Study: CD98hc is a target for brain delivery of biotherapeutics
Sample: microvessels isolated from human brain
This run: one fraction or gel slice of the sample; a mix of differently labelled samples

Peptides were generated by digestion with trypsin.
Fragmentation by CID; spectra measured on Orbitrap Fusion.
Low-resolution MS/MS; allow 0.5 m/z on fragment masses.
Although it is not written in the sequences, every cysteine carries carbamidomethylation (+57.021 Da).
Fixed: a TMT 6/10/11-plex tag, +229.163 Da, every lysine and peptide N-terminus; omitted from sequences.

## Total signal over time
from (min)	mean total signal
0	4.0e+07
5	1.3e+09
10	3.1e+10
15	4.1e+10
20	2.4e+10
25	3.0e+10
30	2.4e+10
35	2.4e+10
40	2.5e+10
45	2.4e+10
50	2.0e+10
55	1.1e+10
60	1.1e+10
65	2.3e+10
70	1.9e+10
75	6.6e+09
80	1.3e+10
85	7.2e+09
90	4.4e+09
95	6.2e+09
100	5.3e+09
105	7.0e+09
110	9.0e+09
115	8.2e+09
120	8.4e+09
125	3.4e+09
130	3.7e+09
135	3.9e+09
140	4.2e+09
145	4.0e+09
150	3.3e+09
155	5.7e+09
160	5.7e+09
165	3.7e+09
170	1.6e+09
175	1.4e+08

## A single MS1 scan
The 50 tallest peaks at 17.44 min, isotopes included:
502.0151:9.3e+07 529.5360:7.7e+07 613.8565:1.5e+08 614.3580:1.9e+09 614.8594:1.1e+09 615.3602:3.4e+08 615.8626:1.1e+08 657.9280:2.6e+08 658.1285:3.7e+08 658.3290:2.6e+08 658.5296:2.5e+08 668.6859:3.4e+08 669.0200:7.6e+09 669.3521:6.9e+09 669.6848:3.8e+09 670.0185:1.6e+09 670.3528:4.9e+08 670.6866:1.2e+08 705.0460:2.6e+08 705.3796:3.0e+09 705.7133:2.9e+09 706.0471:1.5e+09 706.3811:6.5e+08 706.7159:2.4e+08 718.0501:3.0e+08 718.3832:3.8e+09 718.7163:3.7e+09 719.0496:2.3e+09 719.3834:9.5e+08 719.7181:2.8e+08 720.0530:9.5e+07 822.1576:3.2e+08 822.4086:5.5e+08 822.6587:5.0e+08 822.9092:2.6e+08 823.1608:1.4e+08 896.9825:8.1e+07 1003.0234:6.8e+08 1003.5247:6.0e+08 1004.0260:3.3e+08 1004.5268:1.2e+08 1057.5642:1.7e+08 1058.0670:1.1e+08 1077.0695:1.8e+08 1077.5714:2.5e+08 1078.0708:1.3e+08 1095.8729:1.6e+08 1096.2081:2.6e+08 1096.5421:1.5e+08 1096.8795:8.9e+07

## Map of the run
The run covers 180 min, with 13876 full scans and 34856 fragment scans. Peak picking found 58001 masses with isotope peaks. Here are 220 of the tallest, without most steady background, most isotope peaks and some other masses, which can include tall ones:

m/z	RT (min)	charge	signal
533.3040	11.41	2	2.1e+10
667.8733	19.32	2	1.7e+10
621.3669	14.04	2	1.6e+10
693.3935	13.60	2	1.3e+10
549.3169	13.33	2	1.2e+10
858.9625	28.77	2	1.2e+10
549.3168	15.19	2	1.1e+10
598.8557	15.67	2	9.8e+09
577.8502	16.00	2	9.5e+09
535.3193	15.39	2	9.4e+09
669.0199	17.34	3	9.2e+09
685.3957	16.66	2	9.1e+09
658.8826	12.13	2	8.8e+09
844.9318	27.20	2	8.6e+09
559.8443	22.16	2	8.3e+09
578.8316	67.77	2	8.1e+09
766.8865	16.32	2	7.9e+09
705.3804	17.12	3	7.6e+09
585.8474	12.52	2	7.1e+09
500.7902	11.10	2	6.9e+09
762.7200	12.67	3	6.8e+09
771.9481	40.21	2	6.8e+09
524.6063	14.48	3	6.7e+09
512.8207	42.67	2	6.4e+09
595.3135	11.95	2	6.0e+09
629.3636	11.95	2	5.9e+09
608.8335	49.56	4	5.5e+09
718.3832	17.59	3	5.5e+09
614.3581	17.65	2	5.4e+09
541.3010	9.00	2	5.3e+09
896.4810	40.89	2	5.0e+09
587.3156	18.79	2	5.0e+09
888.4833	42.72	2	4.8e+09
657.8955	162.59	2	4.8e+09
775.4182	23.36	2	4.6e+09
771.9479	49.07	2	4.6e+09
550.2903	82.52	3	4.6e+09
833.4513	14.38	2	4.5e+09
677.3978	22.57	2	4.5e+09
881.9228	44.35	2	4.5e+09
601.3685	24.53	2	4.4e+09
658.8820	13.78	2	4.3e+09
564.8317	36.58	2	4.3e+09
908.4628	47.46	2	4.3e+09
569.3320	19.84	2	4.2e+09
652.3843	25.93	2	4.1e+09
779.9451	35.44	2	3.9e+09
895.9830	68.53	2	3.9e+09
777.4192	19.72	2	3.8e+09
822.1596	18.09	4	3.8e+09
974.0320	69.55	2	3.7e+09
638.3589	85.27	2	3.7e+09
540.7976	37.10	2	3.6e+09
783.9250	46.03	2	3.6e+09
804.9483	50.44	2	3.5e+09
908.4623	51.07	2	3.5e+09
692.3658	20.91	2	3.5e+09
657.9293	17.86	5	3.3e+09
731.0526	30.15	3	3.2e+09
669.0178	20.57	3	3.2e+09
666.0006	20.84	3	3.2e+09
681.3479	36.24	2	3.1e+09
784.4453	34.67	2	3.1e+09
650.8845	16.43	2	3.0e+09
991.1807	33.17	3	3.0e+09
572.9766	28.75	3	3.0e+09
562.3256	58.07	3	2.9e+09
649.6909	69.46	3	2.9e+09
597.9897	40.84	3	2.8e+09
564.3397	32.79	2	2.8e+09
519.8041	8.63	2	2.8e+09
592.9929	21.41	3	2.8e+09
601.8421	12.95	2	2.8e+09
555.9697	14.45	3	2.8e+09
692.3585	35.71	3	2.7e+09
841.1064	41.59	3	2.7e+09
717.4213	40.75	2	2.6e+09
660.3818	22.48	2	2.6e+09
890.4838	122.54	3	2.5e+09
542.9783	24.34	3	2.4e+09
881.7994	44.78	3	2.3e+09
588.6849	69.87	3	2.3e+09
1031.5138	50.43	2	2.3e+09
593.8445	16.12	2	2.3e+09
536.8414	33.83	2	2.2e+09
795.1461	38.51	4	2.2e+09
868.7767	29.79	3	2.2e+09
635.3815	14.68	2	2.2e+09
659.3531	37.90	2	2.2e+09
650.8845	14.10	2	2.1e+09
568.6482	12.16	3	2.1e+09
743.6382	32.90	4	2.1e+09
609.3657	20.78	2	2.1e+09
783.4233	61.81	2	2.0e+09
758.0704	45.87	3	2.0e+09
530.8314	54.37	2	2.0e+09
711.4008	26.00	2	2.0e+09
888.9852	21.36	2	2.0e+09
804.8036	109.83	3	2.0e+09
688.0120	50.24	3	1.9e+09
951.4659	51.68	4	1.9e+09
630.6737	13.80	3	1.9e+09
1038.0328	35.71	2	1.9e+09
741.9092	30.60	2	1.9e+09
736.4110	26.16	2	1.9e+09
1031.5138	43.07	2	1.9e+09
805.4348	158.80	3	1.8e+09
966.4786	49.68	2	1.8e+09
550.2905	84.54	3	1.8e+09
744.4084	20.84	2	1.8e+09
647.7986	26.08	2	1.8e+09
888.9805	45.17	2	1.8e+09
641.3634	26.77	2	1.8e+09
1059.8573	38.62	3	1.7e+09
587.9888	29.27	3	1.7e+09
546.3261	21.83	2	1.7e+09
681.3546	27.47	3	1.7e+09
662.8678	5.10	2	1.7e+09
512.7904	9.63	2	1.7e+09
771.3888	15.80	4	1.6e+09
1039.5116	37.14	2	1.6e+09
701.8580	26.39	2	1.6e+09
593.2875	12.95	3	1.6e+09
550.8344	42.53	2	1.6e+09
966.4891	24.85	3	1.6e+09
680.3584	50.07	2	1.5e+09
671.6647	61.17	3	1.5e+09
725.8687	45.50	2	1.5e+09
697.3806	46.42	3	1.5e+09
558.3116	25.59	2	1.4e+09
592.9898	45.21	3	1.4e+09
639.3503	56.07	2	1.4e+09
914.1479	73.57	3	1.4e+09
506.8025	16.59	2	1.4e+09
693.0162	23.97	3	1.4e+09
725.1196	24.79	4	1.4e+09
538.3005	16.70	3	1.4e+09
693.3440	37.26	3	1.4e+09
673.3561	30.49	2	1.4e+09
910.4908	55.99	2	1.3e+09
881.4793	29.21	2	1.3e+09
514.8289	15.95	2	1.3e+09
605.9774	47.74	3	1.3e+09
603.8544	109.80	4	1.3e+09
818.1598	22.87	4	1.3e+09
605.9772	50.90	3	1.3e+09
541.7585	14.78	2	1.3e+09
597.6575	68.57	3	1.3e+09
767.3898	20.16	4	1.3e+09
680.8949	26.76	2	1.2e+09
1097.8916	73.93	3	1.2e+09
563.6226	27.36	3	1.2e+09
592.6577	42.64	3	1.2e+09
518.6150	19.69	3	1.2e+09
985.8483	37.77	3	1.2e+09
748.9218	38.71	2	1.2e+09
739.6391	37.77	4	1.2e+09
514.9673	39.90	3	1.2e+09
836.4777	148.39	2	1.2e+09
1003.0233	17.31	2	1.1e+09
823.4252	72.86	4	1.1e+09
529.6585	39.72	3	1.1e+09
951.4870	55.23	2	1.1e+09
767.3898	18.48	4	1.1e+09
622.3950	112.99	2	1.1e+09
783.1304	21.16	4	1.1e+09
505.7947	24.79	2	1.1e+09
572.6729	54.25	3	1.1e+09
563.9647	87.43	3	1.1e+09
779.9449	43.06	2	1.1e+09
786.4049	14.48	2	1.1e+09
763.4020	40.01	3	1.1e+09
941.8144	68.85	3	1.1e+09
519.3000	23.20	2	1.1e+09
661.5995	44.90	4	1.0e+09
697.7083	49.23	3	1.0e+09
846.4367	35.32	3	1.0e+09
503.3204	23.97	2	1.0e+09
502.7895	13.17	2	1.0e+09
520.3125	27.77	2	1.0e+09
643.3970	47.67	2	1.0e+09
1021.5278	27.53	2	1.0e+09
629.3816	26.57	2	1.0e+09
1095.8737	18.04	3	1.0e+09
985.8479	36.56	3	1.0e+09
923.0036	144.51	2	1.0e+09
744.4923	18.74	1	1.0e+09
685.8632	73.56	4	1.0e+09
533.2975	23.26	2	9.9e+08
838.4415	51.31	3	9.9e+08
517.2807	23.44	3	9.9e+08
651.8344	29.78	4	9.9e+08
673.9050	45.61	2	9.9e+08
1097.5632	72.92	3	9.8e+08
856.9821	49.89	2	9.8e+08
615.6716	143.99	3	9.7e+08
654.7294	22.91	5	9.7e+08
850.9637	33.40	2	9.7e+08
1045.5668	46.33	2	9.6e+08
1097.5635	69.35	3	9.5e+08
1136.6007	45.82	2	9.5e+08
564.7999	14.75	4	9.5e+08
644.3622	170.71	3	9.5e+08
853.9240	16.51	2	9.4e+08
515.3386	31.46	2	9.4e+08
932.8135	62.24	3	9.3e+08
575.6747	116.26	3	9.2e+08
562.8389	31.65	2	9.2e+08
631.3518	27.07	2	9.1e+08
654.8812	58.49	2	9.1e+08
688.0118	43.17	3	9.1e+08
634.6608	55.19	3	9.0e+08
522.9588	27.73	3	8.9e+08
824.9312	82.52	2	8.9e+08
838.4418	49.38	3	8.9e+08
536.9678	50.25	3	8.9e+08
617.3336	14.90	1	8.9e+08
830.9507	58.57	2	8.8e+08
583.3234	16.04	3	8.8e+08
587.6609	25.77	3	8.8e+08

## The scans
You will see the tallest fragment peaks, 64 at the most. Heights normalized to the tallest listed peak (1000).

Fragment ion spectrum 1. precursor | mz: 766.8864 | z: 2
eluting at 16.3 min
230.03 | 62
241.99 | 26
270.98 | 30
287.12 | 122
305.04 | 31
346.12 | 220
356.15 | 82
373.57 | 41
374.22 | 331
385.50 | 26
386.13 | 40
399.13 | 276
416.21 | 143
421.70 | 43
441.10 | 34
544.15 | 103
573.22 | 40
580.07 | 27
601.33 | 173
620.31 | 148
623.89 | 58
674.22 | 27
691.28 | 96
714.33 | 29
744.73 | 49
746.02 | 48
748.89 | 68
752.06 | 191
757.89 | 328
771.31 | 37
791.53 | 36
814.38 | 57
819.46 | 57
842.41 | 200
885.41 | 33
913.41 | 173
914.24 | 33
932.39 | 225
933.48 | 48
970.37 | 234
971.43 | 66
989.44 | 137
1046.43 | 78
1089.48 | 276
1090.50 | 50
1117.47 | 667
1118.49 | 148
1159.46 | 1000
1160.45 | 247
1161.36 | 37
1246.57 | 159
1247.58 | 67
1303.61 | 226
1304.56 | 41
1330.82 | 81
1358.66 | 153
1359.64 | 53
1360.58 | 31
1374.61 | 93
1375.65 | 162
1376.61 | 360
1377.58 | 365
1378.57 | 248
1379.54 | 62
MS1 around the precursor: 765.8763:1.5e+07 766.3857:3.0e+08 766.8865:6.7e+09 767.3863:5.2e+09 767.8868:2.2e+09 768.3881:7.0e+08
Likeliest peptide: GSP(+15.99)GGP(+15.99)GAAGFP(+15.99)GAR, 75%
Protein: Collagen alpha-1(III) chain (COL3A1, P02461), if the peptide is right
Ions assigned: 287.12 -> b1; 346.12 -> a2 or y7^2; 356.15 -> b2-18; 374.22 -> b2; 399.13 -> y4-17; 416.21 -> y4; 544.15 -> b4; 573.22 -> a5; 601.33 -> b5; 620.31 -> y6; 623.89 -> y14^2; 674.22 -> y7-17; 691.28 -> y7; 714.33 -> b6; 757.89 -> precursor-18^2; 771.31 -> b7; 814.38 -> a8; 819.46 -> y9; 842.41 -> b8; 885.41 -> a9; 913.41 -> b9; 914.24 -> b9+i; 932.39 -> y10; 933.48 -> y10+i; 970.37 -> b10; 989.44 -> y11; 1046.43 -> y12; 1117.47 -> b11; 1118.49 -> b11+i; 1159.46 -> y13; 1160.45 -> y13+i; 1246.57 -> y14; 1247.58 -> y14+i; 1358.66 -> b14; 1359.64 -> b14+i

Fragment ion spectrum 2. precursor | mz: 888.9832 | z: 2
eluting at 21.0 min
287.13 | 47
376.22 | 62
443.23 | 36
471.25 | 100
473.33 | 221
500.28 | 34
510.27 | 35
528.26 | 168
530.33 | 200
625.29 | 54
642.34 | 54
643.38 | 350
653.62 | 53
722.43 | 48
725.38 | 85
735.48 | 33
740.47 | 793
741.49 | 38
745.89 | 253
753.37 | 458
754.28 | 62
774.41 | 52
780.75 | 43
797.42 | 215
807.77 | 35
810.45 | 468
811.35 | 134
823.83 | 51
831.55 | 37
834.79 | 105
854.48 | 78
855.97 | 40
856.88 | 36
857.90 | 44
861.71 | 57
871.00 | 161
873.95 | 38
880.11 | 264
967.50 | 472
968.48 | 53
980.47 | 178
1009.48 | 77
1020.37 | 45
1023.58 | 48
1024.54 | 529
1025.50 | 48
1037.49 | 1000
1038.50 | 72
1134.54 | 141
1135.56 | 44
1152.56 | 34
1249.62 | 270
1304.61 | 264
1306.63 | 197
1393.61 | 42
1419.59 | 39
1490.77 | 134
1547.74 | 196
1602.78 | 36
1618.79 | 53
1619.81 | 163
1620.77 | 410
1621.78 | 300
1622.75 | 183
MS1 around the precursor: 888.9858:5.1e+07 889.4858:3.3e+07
Likeliest peptide: GPSGPQGP(+15.99)GGPP(+15.99)GPK, 90%
Protein: Collagen alpha-1(I) chain (COL1A1, P02452)
Ions assigned: 287.13 -> b1; 376.22 -> y1; 443.23 -> a3; 471.25 -> b3; 473.33 -> y2; 500.28 -> a4; 510.27 -> b4-18; 528.26 -> b4; 530.33 -> y3; 643.38 -> y4; 722.43 -> y5-18; 725.38 -> a6; 735.48 -> b6-18; 740.47 -> y5; 741.49 -> y5+i; 745.89 -> y14^2; 753.37 -> b6; 754.28 -> b6+i; 797.42 -> y6; 810.45 -> b7; 811.35 -> b7+i; 854.48 -> y7; 880.11 -> precursor-18^2; 967.50 -> y8; 968.48 -> y8+i; 980.47 -> b9; 1009.48 -> a10; 1020.37 -> b10-17; 1024.54 -> y9; 1025.50 -> y9+i; 1037.49 -> b10; 1038.50 -> b10+i; 1134.54 -> b11; 1152.56 -> y10; 1249.62 -> y11; 1304.61 -> b13; 1306.63 -> y12; 1393.61 -> y13; 1490.77 -> y14

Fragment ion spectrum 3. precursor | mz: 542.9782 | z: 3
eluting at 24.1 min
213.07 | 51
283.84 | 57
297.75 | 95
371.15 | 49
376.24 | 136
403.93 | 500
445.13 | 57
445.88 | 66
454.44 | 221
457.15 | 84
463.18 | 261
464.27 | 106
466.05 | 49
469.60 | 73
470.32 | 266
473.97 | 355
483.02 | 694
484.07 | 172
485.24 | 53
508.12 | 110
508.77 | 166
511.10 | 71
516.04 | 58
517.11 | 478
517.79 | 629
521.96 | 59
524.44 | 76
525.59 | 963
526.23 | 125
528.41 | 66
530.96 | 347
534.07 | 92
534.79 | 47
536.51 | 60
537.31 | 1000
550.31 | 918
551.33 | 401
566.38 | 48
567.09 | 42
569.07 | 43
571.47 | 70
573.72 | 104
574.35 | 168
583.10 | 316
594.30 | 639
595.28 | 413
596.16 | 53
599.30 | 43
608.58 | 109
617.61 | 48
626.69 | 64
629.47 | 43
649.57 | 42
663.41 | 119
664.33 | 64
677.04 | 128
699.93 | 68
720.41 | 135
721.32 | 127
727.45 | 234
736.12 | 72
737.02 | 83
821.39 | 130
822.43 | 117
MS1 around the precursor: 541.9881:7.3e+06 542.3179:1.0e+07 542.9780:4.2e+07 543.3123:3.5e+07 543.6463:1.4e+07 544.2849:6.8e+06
Likeliest peptide: QVHPDTGISSK, 99%
Protein: Histone H2B type 3-B (H2BC26, Q8N257) (or a close relative)
Ions assigned: 297.75 -> b3^2; 376.24 -> y1; 403.93 -> b5^2; 454.44 -> b6^2; 457.15 -> b2; 463.18 -> y2; 464.27 -> y2+i; 483.02 -> b7^2; 517.79 -> y8^2; 537.31 -> precursor-18^3; 550.31 -> y3; 551.33 -> y3+i; 566.38 -> a3; 583.10 -> b9^2; 594.30 -> b3; 663.41 -> y4; 664.33 -> y4+i; 720.41 -> y5; 821.39 -> y6

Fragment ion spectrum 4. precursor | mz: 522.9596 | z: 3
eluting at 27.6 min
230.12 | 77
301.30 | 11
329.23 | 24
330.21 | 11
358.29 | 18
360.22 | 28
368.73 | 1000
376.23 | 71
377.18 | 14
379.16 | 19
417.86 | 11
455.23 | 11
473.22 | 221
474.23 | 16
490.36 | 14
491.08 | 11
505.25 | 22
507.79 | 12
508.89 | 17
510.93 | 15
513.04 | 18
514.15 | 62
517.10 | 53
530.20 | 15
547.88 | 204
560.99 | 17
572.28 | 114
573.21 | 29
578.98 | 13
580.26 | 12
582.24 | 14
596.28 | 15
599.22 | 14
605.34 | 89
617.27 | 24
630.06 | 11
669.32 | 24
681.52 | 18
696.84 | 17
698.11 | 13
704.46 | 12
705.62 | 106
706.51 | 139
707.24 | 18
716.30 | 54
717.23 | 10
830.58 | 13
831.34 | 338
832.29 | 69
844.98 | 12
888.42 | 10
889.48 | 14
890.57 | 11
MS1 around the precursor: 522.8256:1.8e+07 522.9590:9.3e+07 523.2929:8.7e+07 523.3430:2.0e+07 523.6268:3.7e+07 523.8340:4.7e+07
Likeliest peptide: QDGSVDFGRK, 99%
Protein: Fibrinogen beta chain (FGB, P02675)
Ions assigned: 368.73 -> y4^2; 376.23 -> y1; 377.18 -> y1+i; 473.22 -> b2; 474.23 -> b2+i; 517.10 -> precursor-18^3; 547.88 -> y8^2; 572.28 -> y3-17; 573.21 -> y3-17+i; 605.34 -> y9^2; 617.27 -> b4; 716.30 -> b5; 717.23 -> b5+i; 831.34 -> b6; 832.29 -> b6+i

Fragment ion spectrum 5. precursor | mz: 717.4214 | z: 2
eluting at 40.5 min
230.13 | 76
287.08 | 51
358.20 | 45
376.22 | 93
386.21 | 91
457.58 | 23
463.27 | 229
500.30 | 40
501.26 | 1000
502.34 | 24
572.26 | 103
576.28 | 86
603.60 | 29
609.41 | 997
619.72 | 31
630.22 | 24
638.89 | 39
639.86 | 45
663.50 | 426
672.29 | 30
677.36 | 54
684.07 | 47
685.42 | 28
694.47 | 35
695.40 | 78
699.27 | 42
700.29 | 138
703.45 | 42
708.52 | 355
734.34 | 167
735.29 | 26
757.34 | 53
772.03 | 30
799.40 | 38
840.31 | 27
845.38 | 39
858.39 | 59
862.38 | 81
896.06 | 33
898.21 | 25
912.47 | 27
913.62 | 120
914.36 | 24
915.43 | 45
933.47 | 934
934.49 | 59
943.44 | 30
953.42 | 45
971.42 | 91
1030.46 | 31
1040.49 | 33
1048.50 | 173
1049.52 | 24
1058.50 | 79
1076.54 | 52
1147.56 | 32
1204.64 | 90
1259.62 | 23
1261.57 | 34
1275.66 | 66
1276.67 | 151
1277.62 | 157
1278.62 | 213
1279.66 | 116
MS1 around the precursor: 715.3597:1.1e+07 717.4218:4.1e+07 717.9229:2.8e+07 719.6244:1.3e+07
Likeliest peptide: GVDAQGTLSK, 99%
Protein: Myelin basic protein (MBP, P02686)
Ions assigned: 287.08 -> b1; 376.22 -> y1; 386.21 -> b2; 463.27 -> y2; 501.26 -> b3; 502.34 -> b3+i; 572.26 -> b4; 576.28 -> y3; 672.29 -> a5; 677.36 -> y4; 700.29 -> b5; 708.52 -> precursor-18^2; 734.34 -> y5; 735.29 -> y5+i; 757.34 -> b6; 840.31 -> b7-18; 845.38 -> y6-17; 858.39 -> b7; 862.38 -> y6; 915.43 -> y7-18; 933.47 -> y7; 934.49 -> y7+i; 943.44 -> a8; 953.42 -> b8-18; 971.42 -> b8; 1040.49 -> b9-18; 1048.50 -> y8; 1049.52 -> y8+i; 1058.50 -> b9; 1147.56 -> y9

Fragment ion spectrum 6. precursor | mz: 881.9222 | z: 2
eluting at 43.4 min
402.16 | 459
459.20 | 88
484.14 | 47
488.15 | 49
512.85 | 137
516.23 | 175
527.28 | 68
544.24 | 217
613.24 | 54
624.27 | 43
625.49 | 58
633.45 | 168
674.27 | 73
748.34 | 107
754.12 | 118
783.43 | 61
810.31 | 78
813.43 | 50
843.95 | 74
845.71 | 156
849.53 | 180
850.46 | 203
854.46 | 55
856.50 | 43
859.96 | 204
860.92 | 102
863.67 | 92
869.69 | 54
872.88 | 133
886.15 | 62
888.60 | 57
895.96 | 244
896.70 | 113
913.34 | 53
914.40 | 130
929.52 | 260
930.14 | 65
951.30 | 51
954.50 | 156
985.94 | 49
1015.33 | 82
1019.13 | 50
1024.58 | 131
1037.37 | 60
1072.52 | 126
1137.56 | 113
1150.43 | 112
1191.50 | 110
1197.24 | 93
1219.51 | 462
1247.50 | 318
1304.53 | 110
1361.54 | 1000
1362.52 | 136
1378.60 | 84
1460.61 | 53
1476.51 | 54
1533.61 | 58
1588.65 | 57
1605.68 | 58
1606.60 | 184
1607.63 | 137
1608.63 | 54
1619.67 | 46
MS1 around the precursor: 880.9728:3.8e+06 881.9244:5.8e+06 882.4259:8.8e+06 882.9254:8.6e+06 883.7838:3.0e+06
Likeliest peptide: GDGGPP(+15.99)GMTGFP(+15.99)GAAGR, 75%
Protein: Collagen alpha-2(I) chain (COL1A2, P08123), if the peptide is right
Ions assigned: 402.16 -> b2; 459.20 -> b3; 488.15 -> a4; 516.23 -> b4; 527.28 -> y6-17; 544.24 -> y6; 613.24 -> b5; 624.27 -> y13^2; 674.27 -> y7-17; 748.34 -> y8; 783.43 -> b7; 849.53 -> y9; 872.88 -> precursor-18^2; 914.40 -> b8; 1015.33 -> b9; 1037.37 -> y11; 1072.52 -> b10; 1150.43 -> y12; 1191.50 -> a11; 1219.51 -> b11; 1247.50 -> y13; 1304.53 -> y14; 1361.54 -> y15; 1362.52 -> y15+i; 1460.61 -> b14; 1476.51 -> y16; 1588.65 -> b16

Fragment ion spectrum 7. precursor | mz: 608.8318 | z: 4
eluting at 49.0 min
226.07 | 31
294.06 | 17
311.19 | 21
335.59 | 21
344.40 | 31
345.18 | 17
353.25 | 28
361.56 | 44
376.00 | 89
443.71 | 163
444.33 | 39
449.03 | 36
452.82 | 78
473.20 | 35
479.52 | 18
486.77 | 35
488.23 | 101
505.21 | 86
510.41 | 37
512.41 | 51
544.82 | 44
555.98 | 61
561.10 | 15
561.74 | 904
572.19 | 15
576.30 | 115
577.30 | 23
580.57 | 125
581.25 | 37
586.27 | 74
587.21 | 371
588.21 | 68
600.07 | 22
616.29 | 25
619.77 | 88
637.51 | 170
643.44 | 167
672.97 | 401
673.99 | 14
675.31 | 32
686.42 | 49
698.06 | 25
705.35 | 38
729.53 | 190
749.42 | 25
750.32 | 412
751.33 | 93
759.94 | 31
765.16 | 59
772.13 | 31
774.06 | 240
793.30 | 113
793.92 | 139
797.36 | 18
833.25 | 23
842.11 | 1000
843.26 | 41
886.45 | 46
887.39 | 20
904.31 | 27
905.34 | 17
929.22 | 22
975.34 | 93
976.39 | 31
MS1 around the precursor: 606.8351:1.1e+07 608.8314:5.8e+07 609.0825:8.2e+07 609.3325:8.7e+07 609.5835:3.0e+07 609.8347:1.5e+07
Likeliest peptide: DQNYPGAIAIHHPNVAEK, 99%
Protein: Protease 1 (P15636, Achromobacter lyticus), a common contaminant
Ions assigned: 443.71 -> y6^2; 473.20 -> b2; 488.23 -> y2-17 or b7^2; 505.21 -> y2; 561.74 -> y14^3; 576.30 -> y3; 577.30 -> y3+i; 587.21 -> b3; 588.21 -> b3+i; 619.77 -> b15^3; 637.51 -> y9^2; 643.44 -> b16^3; 672.97 -> y10^2; 675.31 -> y4; 705.35 -> b11^2; 729.53 -> y11^2; 750.32 -> b4; 751.33 -> b4+i; 774.06 -> b12^2; 793.92 -> y13^2; 842.11 -> y14^2; 886.45 -> y6; 904.31 -> b6; 905.34 -> b6+i; 975.34 -> b7; 976.39 -> b7+i

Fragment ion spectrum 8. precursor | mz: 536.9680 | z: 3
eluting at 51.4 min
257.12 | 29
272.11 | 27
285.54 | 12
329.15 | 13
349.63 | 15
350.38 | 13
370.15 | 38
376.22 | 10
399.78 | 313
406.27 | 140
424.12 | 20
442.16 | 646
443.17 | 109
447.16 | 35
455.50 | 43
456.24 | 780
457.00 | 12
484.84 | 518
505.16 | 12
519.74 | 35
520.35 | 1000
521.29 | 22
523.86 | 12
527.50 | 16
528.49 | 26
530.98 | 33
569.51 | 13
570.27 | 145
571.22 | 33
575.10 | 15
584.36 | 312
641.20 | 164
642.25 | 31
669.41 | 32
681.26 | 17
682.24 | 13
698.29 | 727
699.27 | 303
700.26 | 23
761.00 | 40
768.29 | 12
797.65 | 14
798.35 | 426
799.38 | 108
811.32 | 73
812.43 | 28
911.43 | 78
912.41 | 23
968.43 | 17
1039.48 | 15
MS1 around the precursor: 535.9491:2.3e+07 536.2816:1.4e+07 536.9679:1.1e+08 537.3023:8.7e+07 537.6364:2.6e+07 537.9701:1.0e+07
Likeliest peptide: GLP(+15.99)GEVLGAQP(+15.99)GPR, 55%
Protein: Collagen alpha-2(IV) chain (COL4A2, P08572), if the peptide is right
Ions assigned: 272.11 -> y2; 399.78 -> b6^2; 406.27 -> y8^2; 424.12 -> y4-18; 442.16 -> y4; 443.17 -> y4+i; 456.24 -> b7^2 or y9^2; 484.84 -> b8^2; 520.35 -> y10^2 or b9^2; 530.98 -> precursor-18^3; 570.27 -> b4 or y5; 584.36 -> b10^2; 641.20 -> y6; 642.25 -> y6+i; 669.41 -> b12^2; 698.29 -> y7; 798.35 -> b6; 799.38 -> b6+i; 811.32 -> y8; 812.43 -> y8+i; 911.43 -> b7; 912.41 -> b7+i; 968.43 -> b8

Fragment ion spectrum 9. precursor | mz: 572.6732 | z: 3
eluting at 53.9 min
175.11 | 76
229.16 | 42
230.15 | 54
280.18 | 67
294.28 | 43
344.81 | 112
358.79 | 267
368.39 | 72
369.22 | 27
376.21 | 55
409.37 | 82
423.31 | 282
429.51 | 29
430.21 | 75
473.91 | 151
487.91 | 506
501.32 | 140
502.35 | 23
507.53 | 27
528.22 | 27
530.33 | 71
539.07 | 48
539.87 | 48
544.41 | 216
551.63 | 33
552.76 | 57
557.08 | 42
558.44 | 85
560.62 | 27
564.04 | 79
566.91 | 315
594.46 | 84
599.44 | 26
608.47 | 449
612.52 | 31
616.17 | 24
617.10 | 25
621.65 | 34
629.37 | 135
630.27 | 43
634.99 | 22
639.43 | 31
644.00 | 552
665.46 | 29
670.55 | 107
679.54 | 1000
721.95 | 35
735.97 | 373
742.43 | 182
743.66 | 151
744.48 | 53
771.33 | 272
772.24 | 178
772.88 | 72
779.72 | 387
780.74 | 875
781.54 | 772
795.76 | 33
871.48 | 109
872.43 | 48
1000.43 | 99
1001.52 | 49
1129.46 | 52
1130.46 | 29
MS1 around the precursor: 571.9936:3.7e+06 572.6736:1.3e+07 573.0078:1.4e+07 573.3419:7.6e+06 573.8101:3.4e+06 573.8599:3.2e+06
Likeliest peptide: KEEELQAALAR, 99%
Protein: Myosin-9 (MYH9, P35579) (or a close relative)
Ions assigned: 175.11 -> y1; 229.16 -> y2-17; 294.28 -> b1^2; 358.79 -> b2^2; 423.31 -> b3^2; 430.21 -> y4; 487.91 -> b4^2; 501.32 -> y5; 502.35 -> y5+i; 544.41 -> b5^2; 566.91 -> precursor-18^3; 608.47 -> b6^2; 629.37 -> y6; 630.27 -> y6+i; 644.00 -> b7^2; 670.55 -> b8-18^2; 679.54 -> b8^2; 735.97 -> b9^2; 742.43 -> y7; 771.33 -> b10^2; 871.48 -> y8; 872.43 -> y8+i; 1000.43 -> y9; 1001.52 -> y9+i

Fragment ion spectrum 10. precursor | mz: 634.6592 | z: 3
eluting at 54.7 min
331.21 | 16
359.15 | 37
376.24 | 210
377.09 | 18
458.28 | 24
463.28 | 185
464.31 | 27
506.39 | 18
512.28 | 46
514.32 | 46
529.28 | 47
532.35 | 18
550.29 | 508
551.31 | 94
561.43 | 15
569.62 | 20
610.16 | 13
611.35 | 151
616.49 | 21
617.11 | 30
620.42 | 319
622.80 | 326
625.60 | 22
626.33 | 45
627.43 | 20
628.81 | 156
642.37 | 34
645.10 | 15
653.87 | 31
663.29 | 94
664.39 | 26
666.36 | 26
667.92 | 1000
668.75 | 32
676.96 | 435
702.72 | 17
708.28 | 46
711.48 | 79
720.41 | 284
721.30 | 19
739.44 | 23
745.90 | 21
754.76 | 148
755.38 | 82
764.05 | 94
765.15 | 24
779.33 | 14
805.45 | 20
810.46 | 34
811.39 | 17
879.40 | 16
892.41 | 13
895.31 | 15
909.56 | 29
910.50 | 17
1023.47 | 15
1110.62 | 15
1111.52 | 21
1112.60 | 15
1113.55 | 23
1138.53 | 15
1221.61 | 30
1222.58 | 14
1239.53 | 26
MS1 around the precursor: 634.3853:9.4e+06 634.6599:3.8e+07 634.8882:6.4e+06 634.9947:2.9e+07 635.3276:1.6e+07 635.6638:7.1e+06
Likeliest peptide: YICDNQDTISSK, 99%
Protein: Albumin (ALB, P02769, Bos taurus), a common contaminant
Ions assigned: 359.15 -> y1-17; 376.24 -> y1; 377.09 -> y1+i; 463.28 -> y2; 464.31 -> y2+i; 512.28 -> b6^2; 550.29 -> y3; 551.31 -> y3+i; 611.35 -> b8-18^2; 620.42 -> b8^2; 628.81 -> precursor-18^3; 663.29 -> y4; 664.39 -> y4+i; 666.36 -> b3; 667.92 -> b9-18^2; 676.96 -> b9^2; 711.48 -> b10-18^2; 720.41 -> b10^2; 754.76 -> b11-18^2; 755.38 -> y11^2; 764.05 -> b11^2; 1023.47 -> b6; 1239.53 -> b8

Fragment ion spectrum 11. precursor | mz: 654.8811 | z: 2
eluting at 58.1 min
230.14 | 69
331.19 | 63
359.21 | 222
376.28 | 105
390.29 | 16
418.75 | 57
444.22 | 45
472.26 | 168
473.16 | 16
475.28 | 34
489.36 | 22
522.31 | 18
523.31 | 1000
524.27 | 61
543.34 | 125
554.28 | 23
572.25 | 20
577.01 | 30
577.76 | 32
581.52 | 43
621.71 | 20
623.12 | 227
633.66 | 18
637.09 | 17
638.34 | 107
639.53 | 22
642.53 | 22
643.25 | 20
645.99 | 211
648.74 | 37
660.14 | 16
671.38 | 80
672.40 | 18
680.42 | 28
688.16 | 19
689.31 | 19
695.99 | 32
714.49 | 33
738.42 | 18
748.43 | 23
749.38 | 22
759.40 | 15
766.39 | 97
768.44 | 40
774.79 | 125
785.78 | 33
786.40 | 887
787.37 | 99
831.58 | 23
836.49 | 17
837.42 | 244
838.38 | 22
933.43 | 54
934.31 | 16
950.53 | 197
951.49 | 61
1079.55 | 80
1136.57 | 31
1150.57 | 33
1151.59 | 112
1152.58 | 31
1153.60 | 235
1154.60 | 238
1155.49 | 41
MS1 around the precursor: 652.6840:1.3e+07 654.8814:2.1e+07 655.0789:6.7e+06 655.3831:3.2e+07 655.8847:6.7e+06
Likeliest peptide: EIAQDFK, 99%
Protein: Histone H3.3 (H3-3A, P84243) (or a close relative)
Ions assigned: 331.19 -> a1; 359.21 -> b1; 376.28 -> y1; 444.22 -> a2; 472.26 -> b2; 473.16 -> b2+i; 523.31 -> y2; 524.27 -> y2+i; 543.34 -> b3; 638.34 -> y3; 639.53 -> y3+i; 645.99 -> precursor-18^2; 671.38 -> b4; 672.40 -> b4+i; 748.43 -> y4-18; 766.39 -> y4; 768.44 -> b5-18; 786.40 -> b5; 787.37 -> b5+i; 837.42 -> y5; 838.38 -> y5+i; 933.43 -> b6; 934.31 -> b6+i; 950.53 -> y6; 951.49 -> y6+i

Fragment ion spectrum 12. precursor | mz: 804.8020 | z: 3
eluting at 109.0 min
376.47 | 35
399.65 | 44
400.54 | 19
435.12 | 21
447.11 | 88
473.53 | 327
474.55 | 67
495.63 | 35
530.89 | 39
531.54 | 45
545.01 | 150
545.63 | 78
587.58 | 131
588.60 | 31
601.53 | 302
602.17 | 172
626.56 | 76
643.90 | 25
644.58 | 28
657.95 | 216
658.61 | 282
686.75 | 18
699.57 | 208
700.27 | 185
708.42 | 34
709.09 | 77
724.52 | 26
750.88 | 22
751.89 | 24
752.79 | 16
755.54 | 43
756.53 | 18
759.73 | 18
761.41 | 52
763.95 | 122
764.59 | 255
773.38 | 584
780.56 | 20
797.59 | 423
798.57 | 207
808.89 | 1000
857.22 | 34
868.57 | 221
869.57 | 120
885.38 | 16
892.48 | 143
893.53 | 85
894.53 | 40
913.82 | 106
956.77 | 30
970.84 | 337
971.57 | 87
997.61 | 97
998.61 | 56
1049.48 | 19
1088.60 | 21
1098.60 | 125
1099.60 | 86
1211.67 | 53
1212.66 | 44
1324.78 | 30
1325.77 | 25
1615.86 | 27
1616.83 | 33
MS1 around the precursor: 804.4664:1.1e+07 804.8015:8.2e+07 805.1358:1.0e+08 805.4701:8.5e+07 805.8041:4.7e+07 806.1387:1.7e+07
Likeliest peptide: VAPEEHPVLLTEAPLNPK, 99%
Protein: Actin, cytoplasmic 1 (ACTB, P60709) (or a close relative)
Ions assigned: 376.47 -> y1; 447.11 -> b6^2; 473.53 -> y2; 474.55 -> y2+i; 545.01 -> b8^2; 587.58 -> y3; 588.60 -> y3+i; 601.53 -> b9^2; 626.56 -> b4; 657.95 -> b10^2; 699.57 -> b11-18^2; 700.27 -> y4; 708.42 -> b11^2; 755.54 -> b5; 756.53 -> b5+i; 763.95 -> b12-18^2; 773.38 -> b12^2; 780.56 -> y5-17; 797.59 -> y5; 798.57 -> y5+i; 808.89 -> b13^2; 857.22 -> b14^2; 868.57 -> y6; 869.57 -> y6+i; 892.48 -> b6; 893.53 -> b6+i; 913.82 -> b15^2; 970.84 -> b16^2; 971.57 -> b7-18; 997.61 -> y7; 998.61 -> y7+i; 1088.60 -> b8; 1098.60 -> y8; 1099.60 -> y8+i; 1211.67 -> y9; 1212.66 -> y9+i; 1324.78 -> y10; 1325.77 -> y10+i; 1615.86 -> b13; 1616.83 -> b13+i

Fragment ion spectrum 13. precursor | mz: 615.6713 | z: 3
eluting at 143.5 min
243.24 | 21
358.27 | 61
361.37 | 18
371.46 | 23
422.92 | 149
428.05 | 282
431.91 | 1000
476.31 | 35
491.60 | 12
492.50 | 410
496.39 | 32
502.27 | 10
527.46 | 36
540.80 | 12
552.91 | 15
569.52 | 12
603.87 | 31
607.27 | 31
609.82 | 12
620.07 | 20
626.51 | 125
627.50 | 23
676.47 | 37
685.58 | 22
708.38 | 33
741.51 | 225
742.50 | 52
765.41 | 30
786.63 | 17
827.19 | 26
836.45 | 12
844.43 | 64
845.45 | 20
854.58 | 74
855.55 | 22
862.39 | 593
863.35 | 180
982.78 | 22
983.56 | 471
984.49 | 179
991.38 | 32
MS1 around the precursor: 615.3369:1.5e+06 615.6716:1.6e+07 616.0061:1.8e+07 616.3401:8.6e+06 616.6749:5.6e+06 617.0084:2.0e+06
Likeliest peptide: AILVDLEPGTMDSVR, 99%
Protein: Tubulin beta-3 chain (TUBB3, Q13509) (or a close relative)
Ions assigned: 422.92 -> y8-18^2; 428.05 -> b6^2; 431.91 -> y8^2; 476.31 -> y4; 492.50 -> b7^2; 496.39 -> y9^2; 527.46 -> b3; 607.27 -> y5; 620.07 -> b10^2; 626.51 -> b4; 627.50 -> b4+i; 676.47 -> b11-18^2; 685.58 -> b11^2; 708.38 -> y6; 741.51 -> b5; 742.50 -> b5+i; 765.41 -> y7; 844.43 -> y8-18; 854.58 -> b6; 855.55 -> b6+i; 862.39 -> y8; 863.35 -> y8+i; 983.56 -> b7; 984.49 -> b7+i; 991.38 -> y9

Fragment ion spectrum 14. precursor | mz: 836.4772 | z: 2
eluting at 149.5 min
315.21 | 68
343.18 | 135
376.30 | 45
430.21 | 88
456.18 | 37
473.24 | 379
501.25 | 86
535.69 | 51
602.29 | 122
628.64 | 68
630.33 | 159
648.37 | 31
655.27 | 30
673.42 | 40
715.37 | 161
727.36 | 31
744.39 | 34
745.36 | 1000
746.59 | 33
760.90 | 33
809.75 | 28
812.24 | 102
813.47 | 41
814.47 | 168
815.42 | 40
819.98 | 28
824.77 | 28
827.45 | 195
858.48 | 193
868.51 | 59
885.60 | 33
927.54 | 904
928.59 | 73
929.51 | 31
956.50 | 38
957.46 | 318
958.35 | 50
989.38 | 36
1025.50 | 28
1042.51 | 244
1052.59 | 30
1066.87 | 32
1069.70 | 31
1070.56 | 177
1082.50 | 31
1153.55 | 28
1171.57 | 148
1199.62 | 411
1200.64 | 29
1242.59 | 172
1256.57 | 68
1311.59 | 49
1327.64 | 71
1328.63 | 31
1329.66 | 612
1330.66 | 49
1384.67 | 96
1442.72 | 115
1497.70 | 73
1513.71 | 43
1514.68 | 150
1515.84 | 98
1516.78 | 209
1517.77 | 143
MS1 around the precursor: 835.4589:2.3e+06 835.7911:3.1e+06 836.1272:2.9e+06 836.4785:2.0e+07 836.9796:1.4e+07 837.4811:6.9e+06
Likeliest peptide: LSAEDLVLEGAGLR, 99%
Protein: Laminin subunit gamma-1 (LAMC1, P11047)
Ions assigned: 315.21 -> a1; 343.18 -> b1; 430.21 -> b2; 456.18 -> y5-17; 473.24 -> y5 or a3; 501.25 -> b3; 602.29 -> y6; 630.33 -> b4; 715.37 -> y7; 727.36 -> b5-18; 745.36 -> b5; 814.47 -> y8; 815.42 -> y8+i; 827.45 -> precursor-18^2; 858.48 -> b6; 927.54 -> y9; 928.59 -> y9+i; 957.46 -> b7; 958.35 -> b7+i; 1025.50 -> y10-17; 1042.51 -> y10; 1052.59 -> b8-18; 1070.56 -> b8; 1153.55 -> y11-18; 1171.57 -> y11; 1199.62 -> b9; 1200.64 -> b9+i; 1242.59 -> y12; 1256.57 -> b10; 1311.59 -> y13-18; 1327.64 -> b11; 1328.63 -> b11+i; 1329.66 -> y13; 1330.66 -> y13+i; 1384.67 -> b12; 1497.70 -> b13

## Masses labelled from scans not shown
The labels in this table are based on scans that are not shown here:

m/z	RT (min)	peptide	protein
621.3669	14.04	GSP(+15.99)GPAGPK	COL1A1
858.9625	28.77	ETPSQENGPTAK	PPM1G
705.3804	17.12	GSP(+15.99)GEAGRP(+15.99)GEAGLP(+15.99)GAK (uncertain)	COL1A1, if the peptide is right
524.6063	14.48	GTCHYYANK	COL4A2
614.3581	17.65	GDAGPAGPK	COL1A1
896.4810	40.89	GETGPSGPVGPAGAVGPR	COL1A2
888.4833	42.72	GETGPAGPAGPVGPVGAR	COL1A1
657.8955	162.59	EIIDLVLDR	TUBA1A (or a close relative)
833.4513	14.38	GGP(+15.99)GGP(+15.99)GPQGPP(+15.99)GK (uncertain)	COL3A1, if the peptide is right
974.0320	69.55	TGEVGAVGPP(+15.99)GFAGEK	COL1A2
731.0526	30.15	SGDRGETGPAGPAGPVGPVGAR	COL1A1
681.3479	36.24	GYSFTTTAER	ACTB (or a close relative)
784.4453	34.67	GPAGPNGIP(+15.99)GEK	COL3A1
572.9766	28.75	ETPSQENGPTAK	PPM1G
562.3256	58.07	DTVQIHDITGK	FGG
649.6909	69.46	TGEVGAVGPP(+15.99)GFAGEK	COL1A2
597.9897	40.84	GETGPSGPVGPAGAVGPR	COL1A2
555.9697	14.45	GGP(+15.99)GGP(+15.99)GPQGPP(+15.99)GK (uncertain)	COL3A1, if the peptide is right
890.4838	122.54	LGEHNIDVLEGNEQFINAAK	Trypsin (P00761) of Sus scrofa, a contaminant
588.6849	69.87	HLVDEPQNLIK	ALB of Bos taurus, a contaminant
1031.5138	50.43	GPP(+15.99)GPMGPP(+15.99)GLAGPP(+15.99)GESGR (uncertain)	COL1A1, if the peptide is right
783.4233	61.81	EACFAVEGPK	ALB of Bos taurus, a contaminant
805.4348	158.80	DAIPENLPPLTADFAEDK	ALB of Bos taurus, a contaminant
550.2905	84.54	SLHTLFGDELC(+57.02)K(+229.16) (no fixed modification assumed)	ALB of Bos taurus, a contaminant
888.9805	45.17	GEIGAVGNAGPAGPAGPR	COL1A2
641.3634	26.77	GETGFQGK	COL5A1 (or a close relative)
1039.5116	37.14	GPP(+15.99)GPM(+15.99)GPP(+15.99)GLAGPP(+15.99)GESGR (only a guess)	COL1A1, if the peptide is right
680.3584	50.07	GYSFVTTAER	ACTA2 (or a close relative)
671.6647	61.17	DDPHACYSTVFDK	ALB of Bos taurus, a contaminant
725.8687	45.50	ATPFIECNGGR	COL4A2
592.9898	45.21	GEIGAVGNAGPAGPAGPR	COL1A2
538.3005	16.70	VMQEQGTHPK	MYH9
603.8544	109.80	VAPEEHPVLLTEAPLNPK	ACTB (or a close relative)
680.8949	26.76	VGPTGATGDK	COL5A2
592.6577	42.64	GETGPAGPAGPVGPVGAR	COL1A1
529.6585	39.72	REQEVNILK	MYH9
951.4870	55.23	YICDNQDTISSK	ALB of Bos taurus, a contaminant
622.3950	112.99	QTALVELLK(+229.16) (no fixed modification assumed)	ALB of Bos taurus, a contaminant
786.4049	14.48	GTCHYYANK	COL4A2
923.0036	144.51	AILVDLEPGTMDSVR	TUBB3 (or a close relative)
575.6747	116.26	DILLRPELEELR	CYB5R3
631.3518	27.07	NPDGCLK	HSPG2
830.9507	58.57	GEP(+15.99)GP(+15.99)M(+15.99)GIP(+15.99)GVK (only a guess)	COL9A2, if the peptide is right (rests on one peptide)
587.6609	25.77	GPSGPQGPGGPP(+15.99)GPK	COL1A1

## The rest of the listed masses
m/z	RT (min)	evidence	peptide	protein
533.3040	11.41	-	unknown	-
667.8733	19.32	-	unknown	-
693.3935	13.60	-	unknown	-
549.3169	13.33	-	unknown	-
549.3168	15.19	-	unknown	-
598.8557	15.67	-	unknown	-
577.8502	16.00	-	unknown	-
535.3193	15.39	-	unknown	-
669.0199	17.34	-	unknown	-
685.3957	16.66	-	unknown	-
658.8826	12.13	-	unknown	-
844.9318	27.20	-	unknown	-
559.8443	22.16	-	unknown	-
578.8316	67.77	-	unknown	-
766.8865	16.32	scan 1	GSP(+15.99)GGP(+15.99)GAAGFP(+15.99)GAR (uncertain)	COL3A1, if the peptide is right
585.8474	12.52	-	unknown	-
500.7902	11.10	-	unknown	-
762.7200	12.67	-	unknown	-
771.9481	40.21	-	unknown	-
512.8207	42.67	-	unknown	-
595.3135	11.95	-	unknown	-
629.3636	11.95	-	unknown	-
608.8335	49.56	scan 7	DQNYPGAIAIHHPNVAEK	Protease 1 (P15636) of Achromobacter lyticus, a contaminant
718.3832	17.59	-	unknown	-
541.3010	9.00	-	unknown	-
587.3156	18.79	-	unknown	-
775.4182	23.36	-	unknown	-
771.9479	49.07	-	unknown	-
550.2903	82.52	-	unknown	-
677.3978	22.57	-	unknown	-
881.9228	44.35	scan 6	GDGGPP(+15.99)GMTGFP(+15.99)GAAGR (uncertain)	COL1A2, if the peptide is right
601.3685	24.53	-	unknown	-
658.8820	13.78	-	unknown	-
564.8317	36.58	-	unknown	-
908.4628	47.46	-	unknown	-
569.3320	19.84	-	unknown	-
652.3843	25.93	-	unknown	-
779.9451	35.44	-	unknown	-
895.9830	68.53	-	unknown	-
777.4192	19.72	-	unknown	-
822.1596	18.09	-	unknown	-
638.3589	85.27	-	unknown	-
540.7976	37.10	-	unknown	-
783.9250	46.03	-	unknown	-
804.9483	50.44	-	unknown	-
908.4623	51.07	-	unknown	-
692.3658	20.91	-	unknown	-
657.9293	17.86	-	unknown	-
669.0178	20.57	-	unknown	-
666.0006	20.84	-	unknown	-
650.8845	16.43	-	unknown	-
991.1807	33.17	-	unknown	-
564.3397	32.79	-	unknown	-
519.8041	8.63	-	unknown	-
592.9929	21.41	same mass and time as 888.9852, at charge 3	GPSGPQGP(+15.99)GGPP(+15.99)GPK	COL1A1
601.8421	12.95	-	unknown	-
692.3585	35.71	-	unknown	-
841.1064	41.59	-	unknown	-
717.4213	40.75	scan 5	GVDAQGTLSK	MBP
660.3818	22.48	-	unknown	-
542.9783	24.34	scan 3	QVHPDTGISSK	H2BC26 (or a close relative)
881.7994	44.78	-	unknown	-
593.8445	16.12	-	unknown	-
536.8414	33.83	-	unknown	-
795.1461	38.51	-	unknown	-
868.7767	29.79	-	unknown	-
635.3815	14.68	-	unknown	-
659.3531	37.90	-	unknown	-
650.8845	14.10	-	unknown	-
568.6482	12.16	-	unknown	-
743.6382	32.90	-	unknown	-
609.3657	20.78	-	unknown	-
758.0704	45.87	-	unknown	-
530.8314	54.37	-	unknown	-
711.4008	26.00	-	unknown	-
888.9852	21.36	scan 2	GPSGPQGP(+15.99)GGPP(+15.99)GPK	COL1A1
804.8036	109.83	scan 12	VAPEEHPVLLTEAPLNPK	ACTB (or a close relative)
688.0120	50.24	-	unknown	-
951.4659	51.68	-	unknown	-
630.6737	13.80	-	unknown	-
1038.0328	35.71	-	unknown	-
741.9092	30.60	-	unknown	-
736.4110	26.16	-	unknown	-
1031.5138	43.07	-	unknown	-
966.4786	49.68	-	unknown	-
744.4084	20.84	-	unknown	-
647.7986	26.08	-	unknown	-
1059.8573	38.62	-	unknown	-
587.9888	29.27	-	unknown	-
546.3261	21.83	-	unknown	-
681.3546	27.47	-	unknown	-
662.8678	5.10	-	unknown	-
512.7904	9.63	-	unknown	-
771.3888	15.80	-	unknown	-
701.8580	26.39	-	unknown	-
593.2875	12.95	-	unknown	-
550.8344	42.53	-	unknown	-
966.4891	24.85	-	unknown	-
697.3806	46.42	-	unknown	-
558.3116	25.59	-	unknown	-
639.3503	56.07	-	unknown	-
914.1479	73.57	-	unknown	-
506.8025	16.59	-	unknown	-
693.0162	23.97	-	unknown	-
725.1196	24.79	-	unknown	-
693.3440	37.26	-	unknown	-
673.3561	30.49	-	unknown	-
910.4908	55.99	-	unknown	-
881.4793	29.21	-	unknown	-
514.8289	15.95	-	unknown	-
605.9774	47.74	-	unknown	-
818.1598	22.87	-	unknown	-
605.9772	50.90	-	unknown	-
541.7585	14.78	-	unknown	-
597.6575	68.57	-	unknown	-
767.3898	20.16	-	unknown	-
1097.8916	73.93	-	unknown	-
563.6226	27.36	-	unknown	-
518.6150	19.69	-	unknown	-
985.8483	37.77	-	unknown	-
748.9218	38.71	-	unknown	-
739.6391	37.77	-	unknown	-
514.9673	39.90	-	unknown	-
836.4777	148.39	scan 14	LSAEDLVLEGAGLR	LAMC1
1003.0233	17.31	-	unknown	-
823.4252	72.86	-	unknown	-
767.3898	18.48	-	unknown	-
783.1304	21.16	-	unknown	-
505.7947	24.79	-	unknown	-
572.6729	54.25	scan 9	KEEELQAALAR	MYH9 (or a close relative)
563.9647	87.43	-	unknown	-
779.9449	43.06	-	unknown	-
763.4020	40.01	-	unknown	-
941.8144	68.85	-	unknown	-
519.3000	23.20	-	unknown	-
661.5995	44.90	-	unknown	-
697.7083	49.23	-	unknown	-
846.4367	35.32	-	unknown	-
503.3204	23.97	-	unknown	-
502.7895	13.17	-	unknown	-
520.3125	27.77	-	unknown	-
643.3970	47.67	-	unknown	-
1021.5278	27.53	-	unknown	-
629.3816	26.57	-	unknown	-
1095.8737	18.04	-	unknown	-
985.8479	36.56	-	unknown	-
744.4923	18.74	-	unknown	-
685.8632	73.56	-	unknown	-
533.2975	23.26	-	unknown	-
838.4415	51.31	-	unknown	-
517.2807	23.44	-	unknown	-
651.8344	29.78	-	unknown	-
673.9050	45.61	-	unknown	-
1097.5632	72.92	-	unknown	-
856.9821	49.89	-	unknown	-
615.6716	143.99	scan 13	AILVDLEPGTMDSVR	TUBB3 (or a close relative)
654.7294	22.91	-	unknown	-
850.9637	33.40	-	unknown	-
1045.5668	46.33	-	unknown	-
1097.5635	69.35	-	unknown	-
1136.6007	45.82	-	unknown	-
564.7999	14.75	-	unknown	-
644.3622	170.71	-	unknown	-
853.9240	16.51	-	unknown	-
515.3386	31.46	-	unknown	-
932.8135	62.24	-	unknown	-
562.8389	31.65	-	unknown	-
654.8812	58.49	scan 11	EIAQDFK	H3-3A (or a close relative)
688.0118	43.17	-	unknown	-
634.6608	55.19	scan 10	YICDNQDTISSK	ALB of Bos taurus, a contaminant
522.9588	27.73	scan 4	QDGSVDFGRK	FGB
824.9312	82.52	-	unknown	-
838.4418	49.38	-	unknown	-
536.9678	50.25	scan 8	GLP(+15.99)GEVLGAQP(+15.99)GPR (uncertain)	COL4A2, if the peptide is right
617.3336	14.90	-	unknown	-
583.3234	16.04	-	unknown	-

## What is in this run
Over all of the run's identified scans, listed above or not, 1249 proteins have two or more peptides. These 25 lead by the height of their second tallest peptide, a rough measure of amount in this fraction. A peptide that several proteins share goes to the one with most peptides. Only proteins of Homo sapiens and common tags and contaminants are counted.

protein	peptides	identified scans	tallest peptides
Collagen alpha-1(I) chain (COL1A1, P02452)	31	88	1.6e+10 7.6e+09 5.4e+09
Collagen alpha-2(I) chain (COL1A2, P08123)	23	65	9.2e+09 5.0e+09 4.5e+09
Albumin (ALB, P02769, Bos taurus), a common contaminant	55	194	6.0e+09 4.2e+09 2.3e+09
Collagen alpha-1(III) chain (COL3A1, P02461)	26	52	7.9e+09 3.1e+09 2.8e+09
Actin, cytoplasmic 1 (ACTB, P60709)	32	105	3.1e+09 2.0e+09 5.2e+08
Collagen alpha-2(IV) chain (COL4A2, P08572)	28	59	6.7e+09 1.5e+09 8.9e+08
Myosin-9 (MYH9, P35579)	44	91	1.4e+09 1.1e+09 1.1e+09
Basement membrane-specific heparan sulfate proteoglycan core protein (HSPG2, P98160)	78	134	2.2e+09 9.1e+08 7.9e+08
Tubulin alpha-1A chain (TUBA1A, Q71U36) (or a close relative)	18	136	4.8e+09 8.5e+08 8.2e+08
Vimentin (VIM, P08670)	17	46	7.3e+08 7.1e+08 6.3e+08
Fibrillin-1 (FBN1, P35555)	50	85	6.8e+08 5.6e+08 5.6e+08
Collagen alpha-1(IV) chain (COL4A1, P02462)	14	23	1.0e+09 5.5e+08 2.7e+08
Laminin subunit gamma-1 (LAMC1, P11047)	47	109	1.2e+09 5.2e+08 4.9e+08
Fibrinogen gamma chain (FGG, P02679)	22	54	2.9e+09 5.2e+08 5.1e+08
Laminin subunit beta-2 (LAMB2, P55268)	51	92	7.0e+08 5.1e+08 5.1e+08
Laminin subunit alpha-2 (LAMA2, P24043)	55	89	6.6e+08 5.1e+08 4.3e+08
Collagen alpha-3(VI) chain (COL6A3, P12111)	48	110	5.2e+08 4.7e+08 2.9e+08
Protease 1 (P15636, Achromobacter lyticus), a common contaminant	6	18	5.5e+09 4.6e+08 8.6e+07
Glial fibrillary acidic protein (GFAP, P14136)	9	17	7.6e+08 4.1e+08 3.2e+08
Creatine kinase B-type (CKB, P12277)	10	36	4.6e+08 4.0e+08 3.2e+08
Laminin subunit alpha-5 (LAMA5, O15230)	56	104	4.4e+08 3.8e+08 2.5e+08
Fibronectin (FN1, P02751)	38	67	4.6e+08 3.8e+08 2.6e+08
Collagen alpha-2(V) chain (COL5A2, P05997)	9	16	1.2e+09 3.7e+08 2.0e+08
Collagen alpha-1(VI) chain (COL6A1, P12109)	19	31	4.4e+08 3.6e+08 2.9e+08
Myosin-11 (MYH11, P35749)	24	40	4.8e+08 3.4e+08 2.3e+08